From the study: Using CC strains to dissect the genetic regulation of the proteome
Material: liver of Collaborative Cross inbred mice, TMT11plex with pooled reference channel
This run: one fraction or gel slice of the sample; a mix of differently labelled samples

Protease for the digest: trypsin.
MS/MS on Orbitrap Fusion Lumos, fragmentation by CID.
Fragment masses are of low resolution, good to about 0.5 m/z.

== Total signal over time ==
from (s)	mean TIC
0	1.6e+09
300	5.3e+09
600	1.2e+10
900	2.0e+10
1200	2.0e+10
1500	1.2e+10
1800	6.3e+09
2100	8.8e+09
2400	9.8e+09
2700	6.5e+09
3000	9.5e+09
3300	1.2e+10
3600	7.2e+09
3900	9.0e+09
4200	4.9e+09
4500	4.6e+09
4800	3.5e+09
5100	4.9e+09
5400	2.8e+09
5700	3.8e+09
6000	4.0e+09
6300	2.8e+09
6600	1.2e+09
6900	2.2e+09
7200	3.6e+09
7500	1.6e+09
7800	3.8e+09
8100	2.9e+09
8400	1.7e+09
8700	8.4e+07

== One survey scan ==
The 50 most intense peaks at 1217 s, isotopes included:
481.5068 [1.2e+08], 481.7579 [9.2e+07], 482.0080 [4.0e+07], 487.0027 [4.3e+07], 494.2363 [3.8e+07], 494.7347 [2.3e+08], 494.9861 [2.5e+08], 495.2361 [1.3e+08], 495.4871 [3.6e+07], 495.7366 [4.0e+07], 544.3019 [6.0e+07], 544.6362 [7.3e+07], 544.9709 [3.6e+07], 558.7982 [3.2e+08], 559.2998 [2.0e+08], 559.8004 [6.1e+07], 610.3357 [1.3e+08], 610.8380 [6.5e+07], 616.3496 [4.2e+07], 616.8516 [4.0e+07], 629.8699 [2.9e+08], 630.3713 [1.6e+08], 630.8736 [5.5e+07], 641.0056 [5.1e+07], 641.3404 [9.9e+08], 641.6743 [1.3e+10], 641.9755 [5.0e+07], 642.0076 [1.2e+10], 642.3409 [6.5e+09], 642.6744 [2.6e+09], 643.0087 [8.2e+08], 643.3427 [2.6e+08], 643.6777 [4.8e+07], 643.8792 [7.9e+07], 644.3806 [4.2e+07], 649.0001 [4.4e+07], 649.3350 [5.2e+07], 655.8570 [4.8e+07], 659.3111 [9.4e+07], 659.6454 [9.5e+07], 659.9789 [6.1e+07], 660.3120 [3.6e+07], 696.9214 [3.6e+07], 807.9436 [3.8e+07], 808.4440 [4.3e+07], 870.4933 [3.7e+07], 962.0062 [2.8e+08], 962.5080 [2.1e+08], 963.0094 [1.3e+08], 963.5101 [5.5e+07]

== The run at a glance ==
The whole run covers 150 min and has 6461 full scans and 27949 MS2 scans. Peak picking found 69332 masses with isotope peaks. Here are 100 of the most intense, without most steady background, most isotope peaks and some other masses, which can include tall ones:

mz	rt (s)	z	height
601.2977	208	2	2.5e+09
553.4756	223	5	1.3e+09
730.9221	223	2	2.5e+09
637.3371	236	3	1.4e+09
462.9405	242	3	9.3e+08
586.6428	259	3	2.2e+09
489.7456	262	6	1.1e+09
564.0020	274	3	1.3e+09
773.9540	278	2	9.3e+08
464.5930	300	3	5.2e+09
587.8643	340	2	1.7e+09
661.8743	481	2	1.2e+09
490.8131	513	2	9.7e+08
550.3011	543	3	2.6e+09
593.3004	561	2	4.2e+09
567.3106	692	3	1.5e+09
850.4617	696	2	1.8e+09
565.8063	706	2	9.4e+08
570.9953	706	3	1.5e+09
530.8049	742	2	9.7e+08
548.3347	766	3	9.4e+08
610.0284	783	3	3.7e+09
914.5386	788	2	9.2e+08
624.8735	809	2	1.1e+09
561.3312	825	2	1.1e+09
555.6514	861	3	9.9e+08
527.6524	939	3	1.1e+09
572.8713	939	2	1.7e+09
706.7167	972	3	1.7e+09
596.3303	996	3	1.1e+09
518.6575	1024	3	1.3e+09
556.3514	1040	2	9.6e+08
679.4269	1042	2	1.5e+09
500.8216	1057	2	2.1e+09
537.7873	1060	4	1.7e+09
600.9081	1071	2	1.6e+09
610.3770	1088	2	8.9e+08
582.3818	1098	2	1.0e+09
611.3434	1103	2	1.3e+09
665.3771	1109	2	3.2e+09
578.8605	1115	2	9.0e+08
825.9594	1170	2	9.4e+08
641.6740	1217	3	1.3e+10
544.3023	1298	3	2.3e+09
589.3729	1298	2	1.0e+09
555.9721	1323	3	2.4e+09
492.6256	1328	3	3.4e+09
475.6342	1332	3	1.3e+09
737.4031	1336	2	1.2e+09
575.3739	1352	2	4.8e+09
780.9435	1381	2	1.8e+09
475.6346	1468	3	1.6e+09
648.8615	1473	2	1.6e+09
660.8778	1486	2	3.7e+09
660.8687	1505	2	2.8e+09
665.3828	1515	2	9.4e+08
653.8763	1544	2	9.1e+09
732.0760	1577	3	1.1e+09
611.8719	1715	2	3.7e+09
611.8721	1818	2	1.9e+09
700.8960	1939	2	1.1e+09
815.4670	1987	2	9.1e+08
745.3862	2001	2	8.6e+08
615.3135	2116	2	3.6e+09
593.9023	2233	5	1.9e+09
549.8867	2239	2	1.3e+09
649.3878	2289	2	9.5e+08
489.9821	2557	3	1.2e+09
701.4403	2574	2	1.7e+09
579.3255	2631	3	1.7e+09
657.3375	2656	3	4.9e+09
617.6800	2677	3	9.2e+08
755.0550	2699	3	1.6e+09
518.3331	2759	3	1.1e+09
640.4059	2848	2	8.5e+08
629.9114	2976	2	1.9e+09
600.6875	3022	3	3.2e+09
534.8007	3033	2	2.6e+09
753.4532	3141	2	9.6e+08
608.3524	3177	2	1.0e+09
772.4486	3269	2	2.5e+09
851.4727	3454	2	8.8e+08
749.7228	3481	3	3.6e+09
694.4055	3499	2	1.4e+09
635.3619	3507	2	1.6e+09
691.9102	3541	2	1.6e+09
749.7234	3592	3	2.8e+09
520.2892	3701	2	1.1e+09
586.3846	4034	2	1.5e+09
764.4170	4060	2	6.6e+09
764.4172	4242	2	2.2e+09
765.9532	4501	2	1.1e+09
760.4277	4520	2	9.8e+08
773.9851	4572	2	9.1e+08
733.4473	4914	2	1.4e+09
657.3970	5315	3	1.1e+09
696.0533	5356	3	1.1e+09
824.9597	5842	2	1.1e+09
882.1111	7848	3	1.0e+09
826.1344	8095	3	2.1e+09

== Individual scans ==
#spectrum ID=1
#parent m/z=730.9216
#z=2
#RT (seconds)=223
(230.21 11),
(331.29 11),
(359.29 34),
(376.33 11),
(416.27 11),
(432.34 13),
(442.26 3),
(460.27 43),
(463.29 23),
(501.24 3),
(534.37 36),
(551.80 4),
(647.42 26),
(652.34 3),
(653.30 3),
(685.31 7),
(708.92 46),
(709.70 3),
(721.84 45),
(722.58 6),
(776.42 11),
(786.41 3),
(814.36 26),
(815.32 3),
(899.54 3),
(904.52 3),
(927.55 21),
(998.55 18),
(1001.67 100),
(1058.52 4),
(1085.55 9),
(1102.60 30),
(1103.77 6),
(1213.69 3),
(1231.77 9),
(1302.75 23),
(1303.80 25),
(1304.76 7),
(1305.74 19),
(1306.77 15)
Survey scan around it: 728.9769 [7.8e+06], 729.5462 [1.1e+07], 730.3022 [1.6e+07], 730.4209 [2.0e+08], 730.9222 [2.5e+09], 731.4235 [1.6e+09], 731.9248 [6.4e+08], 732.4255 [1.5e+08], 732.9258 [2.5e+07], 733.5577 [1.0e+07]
Peptide call: [TMT6plex]-ETPQEIASK[TMT6plex] (secure)
Peak annotations:
376.33: y1+
463.29: y2+
534.37: y3+
647.42: y4+
776.42: y5+
904.52: y6+
1001.67: y7+
501.24: y7++
1102.60: y8+
551.80: y8++
359.29: b1+
460.27: b2+
685.31: b4+
814.36: b5+
927.55: b6+
998.55: b7+
1085.55: b8+
442.26: b2-H2O+
331.29: a1+
432.34: a2+
786.41: a5+
899.54: a6+
721.84: prec-H2O++
815.32: b5+ isotope
1103.77: y8+ isotope

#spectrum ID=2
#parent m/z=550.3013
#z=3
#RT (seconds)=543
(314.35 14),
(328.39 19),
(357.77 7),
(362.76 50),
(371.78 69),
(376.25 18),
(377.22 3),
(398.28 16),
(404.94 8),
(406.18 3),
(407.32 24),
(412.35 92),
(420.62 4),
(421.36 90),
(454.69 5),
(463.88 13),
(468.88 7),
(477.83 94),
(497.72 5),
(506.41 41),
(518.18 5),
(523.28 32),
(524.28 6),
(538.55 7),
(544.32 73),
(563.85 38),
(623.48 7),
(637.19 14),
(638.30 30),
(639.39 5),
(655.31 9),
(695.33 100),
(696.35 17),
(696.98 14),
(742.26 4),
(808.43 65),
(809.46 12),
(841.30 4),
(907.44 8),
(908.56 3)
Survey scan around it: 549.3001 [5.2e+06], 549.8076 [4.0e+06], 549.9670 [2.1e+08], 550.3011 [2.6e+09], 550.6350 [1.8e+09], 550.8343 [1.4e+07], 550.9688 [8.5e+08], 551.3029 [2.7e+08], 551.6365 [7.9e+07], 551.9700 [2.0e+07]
Peptide call: [TMT6plex]-C[Carbamidomethyl]QHSVLGDFK[TMT6plex] (secure)
Peak annotations:
376.25: y1+
523.28: y2+
638.30: y3+
695.33: y4+
808.43: y5+
404.94: y5++
907.44: y6+
454.69: y6++
518.18: b2+
655.31: b3+
328.39: b3++
742.26: b4+
371.78: b4++
841.30: b5+
421.36: b5++
477.83: b6++
506.41: b7++
563.85: b8++
412.35: b5-H2O++
468.88: b6-H2O++
637.19: b9++ or b3-H2O+
544.32: prec-H2O+++
377.22: y1+ isotope
524.28: y2+ isotope
639.39: y3+ isotope
696.35: y4+ isotope
809.46: y5+ isotope
908.56: y6+ isotope

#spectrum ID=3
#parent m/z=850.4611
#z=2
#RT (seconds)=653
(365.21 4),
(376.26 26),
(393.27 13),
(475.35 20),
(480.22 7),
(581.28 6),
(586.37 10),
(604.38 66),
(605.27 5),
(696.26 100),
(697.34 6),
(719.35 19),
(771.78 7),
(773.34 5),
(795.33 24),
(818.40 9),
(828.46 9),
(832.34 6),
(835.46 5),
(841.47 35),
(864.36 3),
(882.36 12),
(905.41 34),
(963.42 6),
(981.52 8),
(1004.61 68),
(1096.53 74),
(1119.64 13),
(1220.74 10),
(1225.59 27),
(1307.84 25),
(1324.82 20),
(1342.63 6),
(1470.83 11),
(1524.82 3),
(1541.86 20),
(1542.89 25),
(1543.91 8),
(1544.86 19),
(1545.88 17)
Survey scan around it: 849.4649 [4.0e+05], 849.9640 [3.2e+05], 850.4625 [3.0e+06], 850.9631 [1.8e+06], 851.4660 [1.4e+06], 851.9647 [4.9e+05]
Peptide call: [TMT6plex]-YSTDVSVDEVK[TMT6plex] (secure)
Peak annotations:
376.26: y1+
475.35: y2+
604.38: y3+
719.35: y4+
818.40: y5+
905.41: y6+
1004.61: y7+
1119.64: y8+
1220.74: y9+
1307.84: y10+
393.27: b1+
480.22: b2+
581.28: b3+
696.26: b4+
795.33: b5+
882.36: b6+
981.52: b7+
1096.53: b8+
1225.59: b9+
1324.82: b10+
586.37: y3-H2O+
864.36: b6-H2O+
963.42: b7-H2O+
365.21: a1+
841.47: prec-H2O++
605.27: y3+ isotope
697.34: b4+ isotope

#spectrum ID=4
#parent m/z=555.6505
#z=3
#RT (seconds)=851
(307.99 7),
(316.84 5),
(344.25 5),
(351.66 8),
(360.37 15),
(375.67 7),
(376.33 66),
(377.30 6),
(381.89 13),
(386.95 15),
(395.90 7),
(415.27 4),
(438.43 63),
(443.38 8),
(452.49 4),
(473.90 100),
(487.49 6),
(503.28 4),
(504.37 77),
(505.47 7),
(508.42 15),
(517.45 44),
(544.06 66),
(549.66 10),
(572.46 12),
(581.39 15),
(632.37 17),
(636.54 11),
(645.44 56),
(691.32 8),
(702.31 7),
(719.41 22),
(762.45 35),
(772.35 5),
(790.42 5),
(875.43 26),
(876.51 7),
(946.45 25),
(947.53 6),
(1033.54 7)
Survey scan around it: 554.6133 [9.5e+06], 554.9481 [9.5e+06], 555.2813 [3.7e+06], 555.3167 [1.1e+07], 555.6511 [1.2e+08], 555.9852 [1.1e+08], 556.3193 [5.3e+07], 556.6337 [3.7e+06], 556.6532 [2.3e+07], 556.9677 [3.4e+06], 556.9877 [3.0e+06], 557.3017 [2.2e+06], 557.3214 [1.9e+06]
Peptide call: [TMT6plex]-QDAFALASQQK[TMT6plex] (secure)
Peak annotations:
376.33: y1+
504.37: y2+
632.37: y3+
316.84: y3++
719.41: y4+
360.37: y4++
790.42: y5+
395.90: y5++
452.49: y6++
544.06: b3+
691.32: b4+
762.45: b5+
381.89: b5++
875.43: b6+
438.43: b6++
946.45: b7+
473.90: b7++
1033.54: b8+
517.45: b8++
581.39: b9++
645.44: b10++
702.31: y4-NH3+
386.95: y5-H2O++
443.38: y6-H2O++
508.42: b8-H2O++
572.46: b9-H2O++
636.54: b10-H2O++
549.66: prec-H2O+++
377.30: y1+ isotope
505.47: y2+ isotope
876.51: b6+ isotope
947.53: b7+ isotope

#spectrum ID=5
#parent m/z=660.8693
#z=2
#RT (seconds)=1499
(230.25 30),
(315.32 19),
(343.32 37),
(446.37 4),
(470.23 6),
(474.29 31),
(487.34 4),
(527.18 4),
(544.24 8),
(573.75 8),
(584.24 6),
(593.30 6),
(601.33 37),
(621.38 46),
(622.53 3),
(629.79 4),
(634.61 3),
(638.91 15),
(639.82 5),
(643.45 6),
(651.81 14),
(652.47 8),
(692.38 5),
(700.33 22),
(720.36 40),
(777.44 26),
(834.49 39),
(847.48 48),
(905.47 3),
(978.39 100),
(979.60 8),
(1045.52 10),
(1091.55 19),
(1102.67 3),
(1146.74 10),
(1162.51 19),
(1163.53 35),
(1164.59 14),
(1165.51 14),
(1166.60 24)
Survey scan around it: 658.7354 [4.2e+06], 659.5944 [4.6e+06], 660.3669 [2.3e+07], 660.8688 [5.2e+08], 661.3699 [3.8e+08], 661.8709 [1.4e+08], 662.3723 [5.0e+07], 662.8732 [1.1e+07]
Peptide call: [TMT6plex]-IMFVGGPNTR (secure)
Peak annotations:
487.34: y4+
544.24: y5+
601.33: y6+
700.33: y7+
847.48: y8+
978.39: y9+
343.32: b1+
474.29: b2+
621.38: b3+
720.36: b4+
777.44: b5+
834.49: b6+
1045.52: b8+
1146.74: b9+
470.23: y4-NH3+
527.18: y5-NH3+
584.24: y6-NH3+
315.32: a1+
446.37: a2+
593.30: a3+
692.38: a4+
651.81: prec-H2O++
622.53: b3+ isotope

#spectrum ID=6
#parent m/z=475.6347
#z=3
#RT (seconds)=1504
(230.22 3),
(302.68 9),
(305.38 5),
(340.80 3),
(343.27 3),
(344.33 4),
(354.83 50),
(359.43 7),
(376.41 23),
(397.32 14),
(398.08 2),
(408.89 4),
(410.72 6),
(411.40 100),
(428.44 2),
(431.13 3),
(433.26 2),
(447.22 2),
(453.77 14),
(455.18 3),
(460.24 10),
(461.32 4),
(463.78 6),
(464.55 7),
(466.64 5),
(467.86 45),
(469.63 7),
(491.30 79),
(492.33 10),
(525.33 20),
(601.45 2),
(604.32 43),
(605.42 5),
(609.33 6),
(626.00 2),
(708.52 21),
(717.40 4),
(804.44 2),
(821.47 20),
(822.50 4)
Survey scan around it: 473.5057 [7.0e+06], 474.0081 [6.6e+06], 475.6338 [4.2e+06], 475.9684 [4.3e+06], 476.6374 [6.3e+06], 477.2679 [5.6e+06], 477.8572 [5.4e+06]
Peptide call: [TMT6plex]-HIEVLIDK[TMT6plex] (secure)
Peak annotations:
376.41: y1+
491.30: y2+
604.32: y3+
302.68: y3++
717.40: y4+
408.89: y5++
609.33: b3+
708.52: b4+
354.83: b4++
821.47: b5+
411.40: b5++
467.86: b6++
525.33: b7++
492.33: y2+ isotope
605.42: y3+ isotope
822.50: b5+ isotope

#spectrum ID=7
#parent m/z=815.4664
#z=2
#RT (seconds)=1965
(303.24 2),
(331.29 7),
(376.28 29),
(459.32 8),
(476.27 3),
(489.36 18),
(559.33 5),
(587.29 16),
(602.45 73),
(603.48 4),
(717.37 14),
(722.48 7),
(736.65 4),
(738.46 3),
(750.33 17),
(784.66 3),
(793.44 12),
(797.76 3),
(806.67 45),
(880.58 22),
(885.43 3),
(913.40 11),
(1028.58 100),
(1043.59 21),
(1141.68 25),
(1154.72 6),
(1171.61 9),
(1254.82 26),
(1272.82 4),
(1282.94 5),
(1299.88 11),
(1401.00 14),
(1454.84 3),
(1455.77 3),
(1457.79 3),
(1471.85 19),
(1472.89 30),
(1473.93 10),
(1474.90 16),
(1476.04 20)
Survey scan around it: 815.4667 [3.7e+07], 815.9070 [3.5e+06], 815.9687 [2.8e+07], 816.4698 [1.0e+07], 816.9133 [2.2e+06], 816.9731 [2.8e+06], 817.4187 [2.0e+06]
Peptide call: [TMT6plex]-TQQYYDILK[TMT6plex] (secure)
Peak annotations:
376.28: y1+
489.36: y2+
602.45: y3+
717.37: y4+
880.58: y5+
1043.59: y6+
1171.61: y7+
1299.88: y8+
331.29: b1+
459.32: b2+
587.29: b3+
750.33: b4+
913.40: b5+
1028.58: b6+
1141.68: b7+
1254.82: b8+
1154.72: y7-NH3+
303.24: a1+
559.33: a3+
722.48: a4+
885.43: a5+
806.67: prec-H2O++
603.48: y3+ isotope

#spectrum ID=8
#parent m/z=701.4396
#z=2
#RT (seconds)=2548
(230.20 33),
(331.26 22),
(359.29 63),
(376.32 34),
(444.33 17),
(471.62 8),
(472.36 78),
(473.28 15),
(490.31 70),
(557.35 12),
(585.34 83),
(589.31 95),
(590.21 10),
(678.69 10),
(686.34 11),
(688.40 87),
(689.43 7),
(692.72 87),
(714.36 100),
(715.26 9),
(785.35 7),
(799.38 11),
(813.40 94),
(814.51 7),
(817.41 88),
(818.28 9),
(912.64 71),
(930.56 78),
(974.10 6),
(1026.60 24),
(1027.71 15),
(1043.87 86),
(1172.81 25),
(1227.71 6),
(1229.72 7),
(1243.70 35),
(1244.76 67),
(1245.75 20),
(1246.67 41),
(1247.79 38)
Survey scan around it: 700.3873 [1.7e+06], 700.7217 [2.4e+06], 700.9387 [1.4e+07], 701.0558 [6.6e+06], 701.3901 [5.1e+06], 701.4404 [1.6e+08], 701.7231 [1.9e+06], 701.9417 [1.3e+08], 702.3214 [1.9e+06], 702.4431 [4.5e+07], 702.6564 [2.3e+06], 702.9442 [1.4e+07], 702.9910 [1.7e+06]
Peptide call: [TMT6plex]-ELLEVVNK[TMT6plex] (secure)
Peak annotations:
376.32: y1+
490.31: y2+
589.31: y3+
688.40: y4+
817.41: y5+
930.56: y6+
1043.87: y7+
359.29: b1+
472.36: b2+
585.34: b3+
714.36: b4+
813.40: b5+
912.64: b6+
1026.60: b7+
799.38: y5-H2O+
331.26: a1+
444.33: a2+
557.35: a3+
686.34: a4+
785.35: a5+
692.72: prec-H2O++
473.28: b2+ isotope
590.21: y3+ isotope
689.43: y4+ isotope
715.26: b4+ isotope
814.51: b5+ isotope
818.28: y5+ isotope
1027.71: b7+ isotope

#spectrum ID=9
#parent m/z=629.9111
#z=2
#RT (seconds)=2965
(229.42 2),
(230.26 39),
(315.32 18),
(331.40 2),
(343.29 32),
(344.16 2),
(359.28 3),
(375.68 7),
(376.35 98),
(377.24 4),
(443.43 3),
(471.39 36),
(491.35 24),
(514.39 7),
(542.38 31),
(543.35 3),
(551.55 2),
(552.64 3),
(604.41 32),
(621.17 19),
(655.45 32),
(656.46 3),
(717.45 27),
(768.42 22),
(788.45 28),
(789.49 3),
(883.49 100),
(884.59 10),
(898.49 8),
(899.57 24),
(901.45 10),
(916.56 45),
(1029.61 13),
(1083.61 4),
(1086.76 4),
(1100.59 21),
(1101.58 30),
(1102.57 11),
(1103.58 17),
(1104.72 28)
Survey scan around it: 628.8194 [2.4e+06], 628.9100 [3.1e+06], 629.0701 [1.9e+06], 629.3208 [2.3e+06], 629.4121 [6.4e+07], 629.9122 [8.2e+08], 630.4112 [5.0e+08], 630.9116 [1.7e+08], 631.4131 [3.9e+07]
Peptide call: [TMT6plex]-IQALLDK[TMT6plex] (secure)
Peak annotations:
376.35: y1+
491.35: y2+
604.41: y3+
717.45: y4+
788.45: y5+
916.56: y6+
343.29: b1+
471.39: b2+
542.38: b3+
655.45: b4+
768.42: b5+
883.49: b6+
898.49: y6-H2O+
899.57: y6-NH3+
315.32: a1+
443.43: a2+
514.39: a3+
621.17: prec-H2O++
377.24: y1+ isotope
543.35: b3+ isotope
656.46: b4+ isotope
789.49: y5+ isotope
884.59: b6+ isotope

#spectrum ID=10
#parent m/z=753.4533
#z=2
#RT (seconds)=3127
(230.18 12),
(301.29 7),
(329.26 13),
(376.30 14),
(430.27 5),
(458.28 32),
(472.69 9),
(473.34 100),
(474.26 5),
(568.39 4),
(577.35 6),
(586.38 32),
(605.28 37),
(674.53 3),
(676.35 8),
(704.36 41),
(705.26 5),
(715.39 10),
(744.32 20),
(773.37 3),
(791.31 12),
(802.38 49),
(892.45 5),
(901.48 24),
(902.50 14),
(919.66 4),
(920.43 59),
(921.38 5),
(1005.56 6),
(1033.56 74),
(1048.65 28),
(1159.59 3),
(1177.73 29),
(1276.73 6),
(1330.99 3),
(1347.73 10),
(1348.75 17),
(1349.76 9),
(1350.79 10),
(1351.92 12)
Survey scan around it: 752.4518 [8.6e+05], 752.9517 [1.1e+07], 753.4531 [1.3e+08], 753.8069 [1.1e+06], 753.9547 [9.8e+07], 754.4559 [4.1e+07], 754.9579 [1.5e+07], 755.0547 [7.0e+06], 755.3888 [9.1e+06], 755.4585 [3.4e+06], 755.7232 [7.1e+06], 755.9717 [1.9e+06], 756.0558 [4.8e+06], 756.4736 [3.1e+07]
Peptide call: [TMT6plex]-VEFVSELPK[TMT6plex] (secure)
Peak annotations:
376.30: y1+
473.34: y2+
586.38: y3+
715.39: y4+
802.38: y5+
901.48: y6+
1048.65: y7+
1177.73: y8+
329.26: b1+
458.28: b2+
605.28: b3+
704.36: b4+
791.31: b5+
920.43: b6+
1033.56: b7+
568.39: y3-H2O+
1159.59: y8-H2O+
773.37: b5-H2O+
301.29: a1+
430.27: a2+
577.35: a3+
676.35: a4+
892.45: a6+
1005.56: a7+
744.32: prec-H2O++
474.26: y2+ isotope
705.26: b4+ isotope
902.50: y6+ isotope
921.38: b6+ isotope

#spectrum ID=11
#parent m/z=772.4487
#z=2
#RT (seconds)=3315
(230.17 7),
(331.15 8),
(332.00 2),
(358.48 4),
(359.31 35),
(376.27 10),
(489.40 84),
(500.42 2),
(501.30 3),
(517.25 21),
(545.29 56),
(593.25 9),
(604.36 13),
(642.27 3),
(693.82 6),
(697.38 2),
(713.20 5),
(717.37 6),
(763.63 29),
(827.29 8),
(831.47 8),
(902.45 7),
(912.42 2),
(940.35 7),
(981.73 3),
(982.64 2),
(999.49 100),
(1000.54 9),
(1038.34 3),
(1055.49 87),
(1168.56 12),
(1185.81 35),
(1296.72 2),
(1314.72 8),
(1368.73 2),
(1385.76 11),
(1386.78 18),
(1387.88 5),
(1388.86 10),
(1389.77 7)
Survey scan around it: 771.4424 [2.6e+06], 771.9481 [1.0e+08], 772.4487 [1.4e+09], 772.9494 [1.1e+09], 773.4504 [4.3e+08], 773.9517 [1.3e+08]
Peptide call: [TMT6plex]-EWPANLDLK[TMT6plex] (secure)
Peak annotations:
376.27: y1+
489.40: y2+
604.36: y3+
717.37: y4+
831.47: y5+
902.45: y6+
999.49: y7+
500.42: y7++
1185.81: y8+
593.25: y8++
545.29: b2+
642.27: b3+
713.20: b4+
827.29: b5+
940.35: b6+
1055.49: b7+
1168.56: b8+
981.73: y7-H2O+
1038.34: b7-NH3+
331.15: a1+
517.25: a2+
359.31: b1+ or y4++
763.63: prec-H2O++
1000.54: y7+ isotope

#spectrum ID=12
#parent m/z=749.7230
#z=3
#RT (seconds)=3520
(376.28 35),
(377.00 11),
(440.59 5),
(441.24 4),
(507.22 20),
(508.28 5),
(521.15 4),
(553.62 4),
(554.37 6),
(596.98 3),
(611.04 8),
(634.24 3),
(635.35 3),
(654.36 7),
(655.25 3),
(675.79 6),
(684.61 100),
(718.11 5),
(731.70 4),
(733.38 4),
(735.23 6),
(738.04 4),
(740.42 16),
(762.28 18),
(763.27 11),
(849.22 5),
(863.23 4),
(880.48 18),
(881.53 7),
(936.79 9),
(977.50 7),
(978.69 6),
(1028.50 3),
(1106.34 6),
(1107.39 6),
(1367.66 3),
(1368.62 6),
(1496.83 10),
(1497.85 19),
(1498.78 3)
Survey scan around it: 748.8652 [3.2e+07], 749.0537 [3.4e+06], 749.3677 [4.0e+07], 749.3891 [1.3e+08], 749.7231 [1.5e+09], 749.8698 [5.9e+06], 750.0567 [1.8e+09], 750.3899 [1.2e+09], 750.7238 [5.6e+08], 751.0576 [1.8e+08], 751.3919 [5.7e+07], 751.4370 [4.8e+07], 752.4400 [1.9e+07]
Peptide call: [TMT6plex]-YQLQSQENFEPFMK[TMT6plex] (secure)
Peak annotations:
376.28: y1+
507.22: y2+
654.36: y3+
880.48: y5+
521.15: b2+
634.24: b3+
762.28: b4+
977.50: b6+
611.04: b8++
1367.66: b9+
684.61: b9++
1496.83: b10+
936.79: b13++
733.38: y4-H2O+
508.28: y2+ isotope
655.25: y3+ isotope
763.27: b4+ isotope
881.53: y5+ isotope

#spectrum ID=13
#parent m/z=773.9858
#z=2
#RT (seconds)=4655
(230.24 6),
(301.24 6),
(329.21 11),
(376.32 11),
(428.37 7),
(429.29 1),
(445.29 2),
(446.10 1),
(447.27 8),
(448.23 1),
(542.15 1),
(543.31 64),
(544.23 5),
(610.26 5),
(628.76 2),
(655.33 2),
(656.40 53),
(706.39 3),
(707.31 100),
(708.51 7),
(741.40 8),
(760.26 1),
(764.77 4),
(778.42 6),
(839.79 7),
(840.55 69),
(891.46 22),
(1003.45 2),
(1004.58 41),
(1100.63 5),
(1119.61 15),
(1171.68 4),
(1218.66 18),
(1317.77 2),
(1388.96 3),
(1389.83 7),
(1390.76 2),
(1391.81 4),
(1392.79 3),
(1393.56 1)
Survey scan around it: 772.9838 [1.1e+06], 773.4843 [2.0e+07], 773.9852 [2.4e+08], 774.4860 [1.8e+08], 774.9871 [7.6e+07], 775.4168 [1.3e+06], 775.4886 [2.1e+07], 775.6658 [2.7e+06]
Peptide call: [TMT6plex]-VVDLLAPYAK[TMT6plex] (secure)
Peak annotations:
376.32: y1+
447.27: y2+
610.26: y3+
707.31: y4+
778.42: y5+
891.46: y6+
1004.58: y7+
1119.61: y8+
1218.66: y9+
329.21: b1+
428.37: b2+
543.31: b3+
656.40: b4+
840.55: b6+
1100.63: b8+
1171.68: b9+
301.24: a1+
741.40: a5+
448.23: y2+ isotope
544.23: b3+ isotope
708.51: y4+ isotope

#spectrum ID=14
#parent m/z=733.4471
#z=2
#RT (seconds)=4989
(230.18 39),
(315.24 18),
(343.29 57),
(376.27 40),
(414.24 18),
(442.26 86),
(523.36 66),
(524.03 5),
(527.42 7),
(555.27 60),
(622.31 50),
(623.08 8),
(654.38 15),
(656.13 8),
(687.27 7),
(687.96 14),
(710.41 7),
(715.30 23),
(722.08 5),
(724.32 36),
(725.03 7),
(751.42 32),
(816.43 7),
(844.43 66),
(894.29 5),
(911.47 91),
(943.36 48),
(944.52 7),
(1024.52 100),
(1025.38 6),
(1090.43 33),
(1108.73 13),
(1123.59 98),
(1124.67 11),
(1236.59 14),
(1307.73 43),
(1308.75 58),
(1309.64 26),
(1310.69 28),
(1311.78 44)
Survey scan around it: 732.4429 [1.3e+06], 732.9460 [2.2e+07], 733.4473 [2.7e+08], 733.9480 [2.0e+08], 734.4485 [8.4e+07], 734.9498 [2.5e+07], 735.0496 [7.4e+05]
Peptide call: [TMT6plex]-LVLC[Carbamidomethyl]EVFK[TMT6plex] (secure)
Peak annotations:
376.27: y1+
523.36: y2+
622.31: y3+
751.42: y4+
911.47: y5+
1024.52: y6+
1123.59: y7+
343.29: b1+
442.26: b2+
555.27: b3+
715.30: b4+
844.43: b5+
943.36: b6+
1090.43: b7+
894.29: y5-NH3+
315.24: a1+
414.24: a2+
527.42: a3+
816.43: a5+
724.32: prec-H2O++
944.52: b6+ isotope
1025.38: y6+ isotope
1124.67: y7+ isotope

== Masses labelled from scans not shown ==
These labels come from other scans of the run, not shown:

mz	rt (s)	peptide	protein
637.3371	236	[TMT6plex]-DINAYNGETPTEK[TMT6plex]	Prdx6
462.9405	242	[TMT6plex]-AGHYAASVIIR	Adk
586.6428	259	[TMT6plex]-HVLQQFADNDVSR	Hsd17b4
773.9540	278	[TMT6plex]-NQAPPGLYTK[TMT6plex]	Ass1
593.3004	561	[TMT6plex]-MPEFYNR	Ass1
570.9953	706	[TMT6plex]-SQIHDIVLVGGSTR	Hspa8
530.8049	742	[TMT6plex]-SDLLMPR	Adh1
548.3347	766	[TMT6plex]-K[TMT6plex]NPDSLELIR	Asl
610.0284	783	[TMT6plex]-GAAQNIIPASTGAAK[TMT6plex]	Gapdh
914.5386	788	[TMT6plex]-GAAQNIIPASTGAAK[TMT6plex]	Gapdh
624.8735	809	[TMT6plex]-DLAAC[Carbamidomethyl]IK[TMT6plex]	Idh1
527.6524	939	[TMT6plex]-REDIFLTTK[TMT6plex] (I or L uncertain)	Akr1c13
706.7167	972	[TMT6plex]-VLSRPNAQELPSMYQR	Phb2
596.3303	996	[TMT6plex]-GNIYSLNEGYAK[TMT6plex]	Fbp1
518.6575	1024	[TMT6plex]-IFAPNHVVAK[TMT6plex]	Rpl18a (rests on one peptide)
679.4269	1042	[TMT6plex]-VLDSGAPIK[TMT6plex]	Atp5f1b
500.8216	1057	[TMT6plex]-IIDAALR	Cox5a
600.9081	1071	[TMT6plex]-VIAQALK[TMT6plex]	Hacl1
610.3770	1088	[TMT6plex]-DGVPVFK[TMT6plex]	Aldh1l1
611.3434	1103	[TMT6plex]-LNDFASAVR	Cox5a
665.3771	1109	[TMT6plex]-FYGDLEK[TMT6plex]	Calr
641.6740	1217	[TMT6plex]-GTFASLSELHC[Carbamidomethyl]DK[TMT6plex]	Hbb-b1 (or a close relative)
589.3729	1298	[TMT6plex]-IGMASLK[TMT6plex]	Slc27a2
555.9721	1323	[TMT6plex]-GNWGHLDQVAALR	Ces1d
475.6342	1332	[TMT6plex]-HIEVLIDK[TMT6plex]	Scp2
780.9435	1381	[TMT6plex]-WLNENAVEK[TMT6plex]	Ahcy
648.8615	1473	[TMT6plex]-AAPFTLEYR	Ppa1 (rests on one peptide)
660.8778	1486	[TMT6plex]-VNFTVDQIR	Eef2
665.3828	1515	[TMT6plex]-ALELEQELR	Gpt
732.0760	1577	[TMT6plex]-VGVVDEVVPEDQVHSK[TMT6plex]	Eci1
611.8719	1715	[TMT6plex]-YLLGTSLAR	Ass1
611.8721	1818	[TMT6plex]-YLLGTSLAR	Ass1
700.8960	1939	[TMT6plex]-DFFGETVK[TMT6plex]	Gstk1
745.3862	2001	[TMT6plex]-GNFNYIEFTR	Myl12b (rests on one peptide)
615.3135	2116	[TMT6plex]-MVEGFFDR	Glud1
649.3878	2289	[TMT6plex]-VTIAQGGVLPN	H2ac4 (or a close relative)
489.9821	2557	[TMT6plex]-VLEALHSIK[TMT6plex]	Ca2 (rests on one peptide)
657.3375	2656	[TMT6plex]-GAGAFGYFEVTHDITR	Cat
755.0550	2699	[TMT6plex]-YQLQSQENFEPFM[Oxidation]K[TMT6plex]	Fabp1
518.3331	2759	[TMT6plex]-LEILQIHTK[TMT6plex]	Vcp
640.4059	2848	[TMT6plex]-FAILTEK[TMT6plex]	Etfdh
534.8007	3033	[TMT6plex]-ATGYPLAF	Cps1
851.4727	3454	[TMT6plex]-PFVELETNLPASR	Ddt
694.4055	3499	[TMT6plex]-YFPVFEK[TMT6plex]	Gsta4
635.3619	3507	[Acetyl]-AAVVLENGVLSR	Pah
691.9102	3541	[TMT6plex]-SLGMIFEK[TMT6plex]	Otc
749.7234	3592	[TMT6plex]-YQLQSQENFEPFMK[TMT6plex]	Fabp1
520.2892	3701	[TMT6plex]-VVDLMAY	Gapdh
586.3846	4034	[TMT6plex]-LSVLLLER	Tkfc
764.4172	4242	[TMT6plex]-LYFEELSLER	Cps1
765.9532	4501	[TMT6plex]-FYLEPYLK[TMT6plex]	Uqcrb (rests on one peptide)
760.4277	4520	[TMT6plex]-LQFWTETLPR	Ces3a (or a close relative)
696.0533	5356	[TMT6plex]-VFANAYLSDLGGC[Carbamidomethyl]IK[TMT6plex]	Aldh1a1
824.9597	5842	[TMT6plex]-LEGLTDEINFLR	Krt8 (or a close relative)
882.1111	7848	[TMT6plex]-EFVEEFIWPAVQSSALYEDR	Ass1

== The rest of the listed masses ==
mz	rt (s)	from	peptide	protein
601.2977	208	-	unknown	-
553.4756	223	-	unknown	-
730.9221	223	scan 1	[TMT6plex]-ETPQEIASK[TMT6plex]	Sord
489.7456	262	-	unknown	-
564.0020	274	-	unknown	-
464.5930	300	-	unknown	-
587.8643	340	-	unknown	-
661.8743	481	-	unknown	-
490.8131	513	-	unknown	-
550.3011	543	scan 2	[TMT6plex]-C[Carbamidomethyl]QHSVLGDFK[TMT6plex]	Gnmt
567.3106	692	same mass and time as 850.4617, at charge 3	[TMT6plex]-YSTDVSVDEVK[TMT6plex]	Glud1
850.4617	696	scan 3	[TMT6plex]-YSTDVSVDEVK[TMT6plex]	Glud1
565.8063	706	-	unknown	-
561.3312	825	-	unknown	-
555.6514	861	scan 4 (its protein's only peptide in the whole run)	[TMT6plex]-QDAFALASQQK[TMT6plex]	Acaa1b (rests on one peptide)
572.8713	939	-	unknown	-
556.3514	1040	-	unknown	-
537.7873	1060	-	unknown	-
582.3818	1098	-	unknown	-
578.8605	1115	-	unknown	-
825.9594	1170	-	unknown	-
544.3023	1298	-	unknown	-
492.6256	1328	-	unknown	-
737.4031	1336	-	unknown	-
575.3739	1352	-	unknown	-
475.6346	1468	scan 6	[TMT6plex]-HIEVLIDK[TMT6plex]	Scp2
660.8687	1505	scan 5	[TMT6plex]-IMFVGGPNTR	Haao
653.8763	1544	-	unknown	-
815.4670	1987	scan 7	[TMT6plex]-TQQYYDILK[TMT6plex]	Acsf2
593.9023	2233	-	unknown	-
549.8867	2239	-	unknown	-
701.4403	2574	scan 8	[TMT6plex]-ELLEVVNK[TMT6plex]	Mat1a
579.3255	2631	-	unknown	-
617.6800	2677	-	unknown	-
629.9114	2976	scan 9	[TMT6plex]-IQALLDK[TMT6plex]	Cat
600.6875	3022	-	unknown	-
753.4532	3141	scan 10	[TMT6plex]-VEFVSELPK[TMT6plex]	Acsm1
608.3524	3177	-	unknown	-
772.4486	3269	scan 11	[TMT6plex]-EWPANLDLK[TMT6plex]	Cps1
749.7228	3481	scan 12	[TMT6plex]-YQLQSQENFEPFMK[TMT6plex]	Fabp1
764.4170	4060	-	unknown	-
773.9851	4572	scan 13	[TMT6plex]-VVDLLAPYAK[TMT6plex]	Atp5f1b
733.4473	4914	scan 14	[TMT6plex]-LVLC[Carbamidomethyl]EVFK[TMT6plex]	Glul
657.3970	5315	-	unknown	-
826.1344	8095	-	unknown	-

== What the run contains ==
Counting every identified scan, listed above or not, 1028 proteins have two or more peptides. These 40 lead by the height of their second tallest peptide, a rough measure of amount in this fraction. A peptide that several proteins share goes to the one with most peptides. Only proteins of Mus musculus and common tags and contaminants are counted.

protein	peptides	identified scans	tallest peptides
Argininosuccinate synthase (Ass1, P16460)	17	59	4.2e+09 3.7e+09 1.0e+09
Carbamoyl-phosphate synthase [ammonia], mitochondrial (Cps1, Q8C196)	47	188	2.6e+09 2.5e+09 2.2e+09
Catalase (Cat, P24270)	6	19	4.9e+09 1.9e+09 7.1e+07
Glutamate dehydrogenase 1, mitochondrial (Glud1, P26443)	7	28	3.6e+09 1.8e+09 2.3e+08
Cytochrome c oxidase subunit 5A, mitochondrial (Cox5a, P12787)	2	2	2.1e+09 1.3e+09
Glyceraldehyde-3-phosphate dehydrogenase (Gapdh, P16858)	10	15	3.7e+09 1.1e+09 2.0e+08
ATP synthase F(1) complex catalytic subunit beta, mitochondrial (Atp5f1b, P56480)	13	21	1.5e+09 9.1e+08 7.6e+08
Peroxisomal multifunctional enzyme type 2 (Hsd17b4, P51660)	4	9	2.2e+09 7.8e+08 9.2e+06
S-adenosylmethionine synthase isoform type-1 (Mat1a, Q91X83)	7	12	1.7e+09 7.4e+08 3.7e+07
Cytosolic 10-formyltetrahydrofolate dehydrogenase (Aldh1l1, Q8R0Y6)	10	36	8.9e+08 7.2e+08 6.5e+08
Glutamine synthetase (Glul, P15105)	5	14	1.4e+09 7.2e+08 2.4e+08
Elongation factor 2 (Eef2, P58252)	8	15	3.7e+09 6.1e+08 2.9e+07
D-dopachrome decarboxylase (Ddt, O35215)	3	5	8.8e+08 6.0e+08 2.8e+06
Heat shock cognate 71 kDa protein (Hspa8, P63017)	10	16	1.5e+09 5.6e+08 5.7e+07
Carboxylesterase 3A (Ces3a, Q63880)	10	19	9.8e+08 5.5e+08 4.5e+07
Propionyl-CoA carboxylase alpha chain, mitochondrial (Pcca, Q91ZA3)	3	4	6.2e+08 5.5e+08 0
Medium-chain acyl-CoA ligase ACSF2, mitochondrial (Acsf2, Q8VCW8)	5	10	9.1e+08 5.2e+08 2.2e+07
Adenylate kinase 2, mitochondrial (Ak2, Q9WTP6)	4	6	5.4e+08 5.2e+08 1.8e+08
Keratin, type I cytoskeletal 18 (Krt18, P05784)	4	13	6.5e+08 4.8e+08 2.2e+07
Fatty acid-binding protein, liver (Fabp1, P12710)	4	54	3.6e+09 4.7e+08 1.7e+08
Leucine-rich repeat-containing protein 59 (Lrrc59, Q922Q8)	2	2	5.7e+08 4.1e+08
Aldehyde oxidase 3 (Aox3, G3X982)	8	17	4.2e+08 3.9e+08 3.4e+07
Glycine N-acyltransferase (Glyat, Q91XE0)	2	4	4.8e+08 3.9e+08
Ornithine aminotransferase, mitochondrial (Oat, P29758)	2	5	4.0e+08 3.6e+08
Pregnancy zone protein (Pzp, Q61838)	9	14	5.6e+08 3.4e+08 2.1e+08
Heat shock protein 75 kDa, mitochondrial (Trap1, Q9CQN1)	5	5	4.6e+08 3.4e+08 1.0e+07
Transitional endoplasmic reticulum ATPase (Vcp, Q01853)	9	29	1.1e+09 3.2e+08 2.5e+08
Clathrin heavy chain 1 (Cltc, Q68FD5)	8	14	3.5e+08 3.1e+08 2.8e+08
Hydroxymethylglutaryl-CoA synthase, mitochondrial (Hmgcs2, P54869)	10	22	3.5e+08 2.9e+08 9.6e+07
Catechol O-methyltransferase (Comt, O88587)	4	16	3.1e+08 2.9e+08 1.1e+07
Fructose-1,6-bisphosphatase 1 (Fbp1, Q9QXD6)	9	12	1.1e+09 2.8e+08 8.8e+07
Glutathione S-transferase A4 (Gsta4, P24472)	2	4	1.4e+09 2.7e+08
4-hydroxyphenylpyruvate dioxygenase (Hpd, P49429)	6	36	8.5e+08 2.6e+08 7.2e+07
Fatty acid synthase (Fasn, P19096)	12	20	6.9e+08 2.6e+08 1.6e+08
Trifunctional enzyme subunit alpha, mitochondrial (Hadha, Q8BMS1)	9	41	4.3e+08 2.5e+08 1.6e+08
Triokinase/FMN cyclase (Tkfc, Q8VC30)	7	12	1.5e+09 2.5e+08 1.3e+08
Staphylococcal nuclease domain-containing protein 1 (Snd1, Q78PY7)	6	11	2.7e+08 2.5e+08 1.7e+07
Fructose-bisphosphate aldolase B (Aldob, Q91Y97)	9	14	5.0e+08 2.4e+08 7.5e+07
Aflatoxin B1 aldehyde reductase member 2 (Akr7a2, Q8CG76)	4	9	3.5e+08 2.4e+08 3.8e+06
Enoyl-CoA delta isomerase 1, mitochondrial (Eci1, P42125)	3	9	1.1e+09 2.3e+08 3.6e+06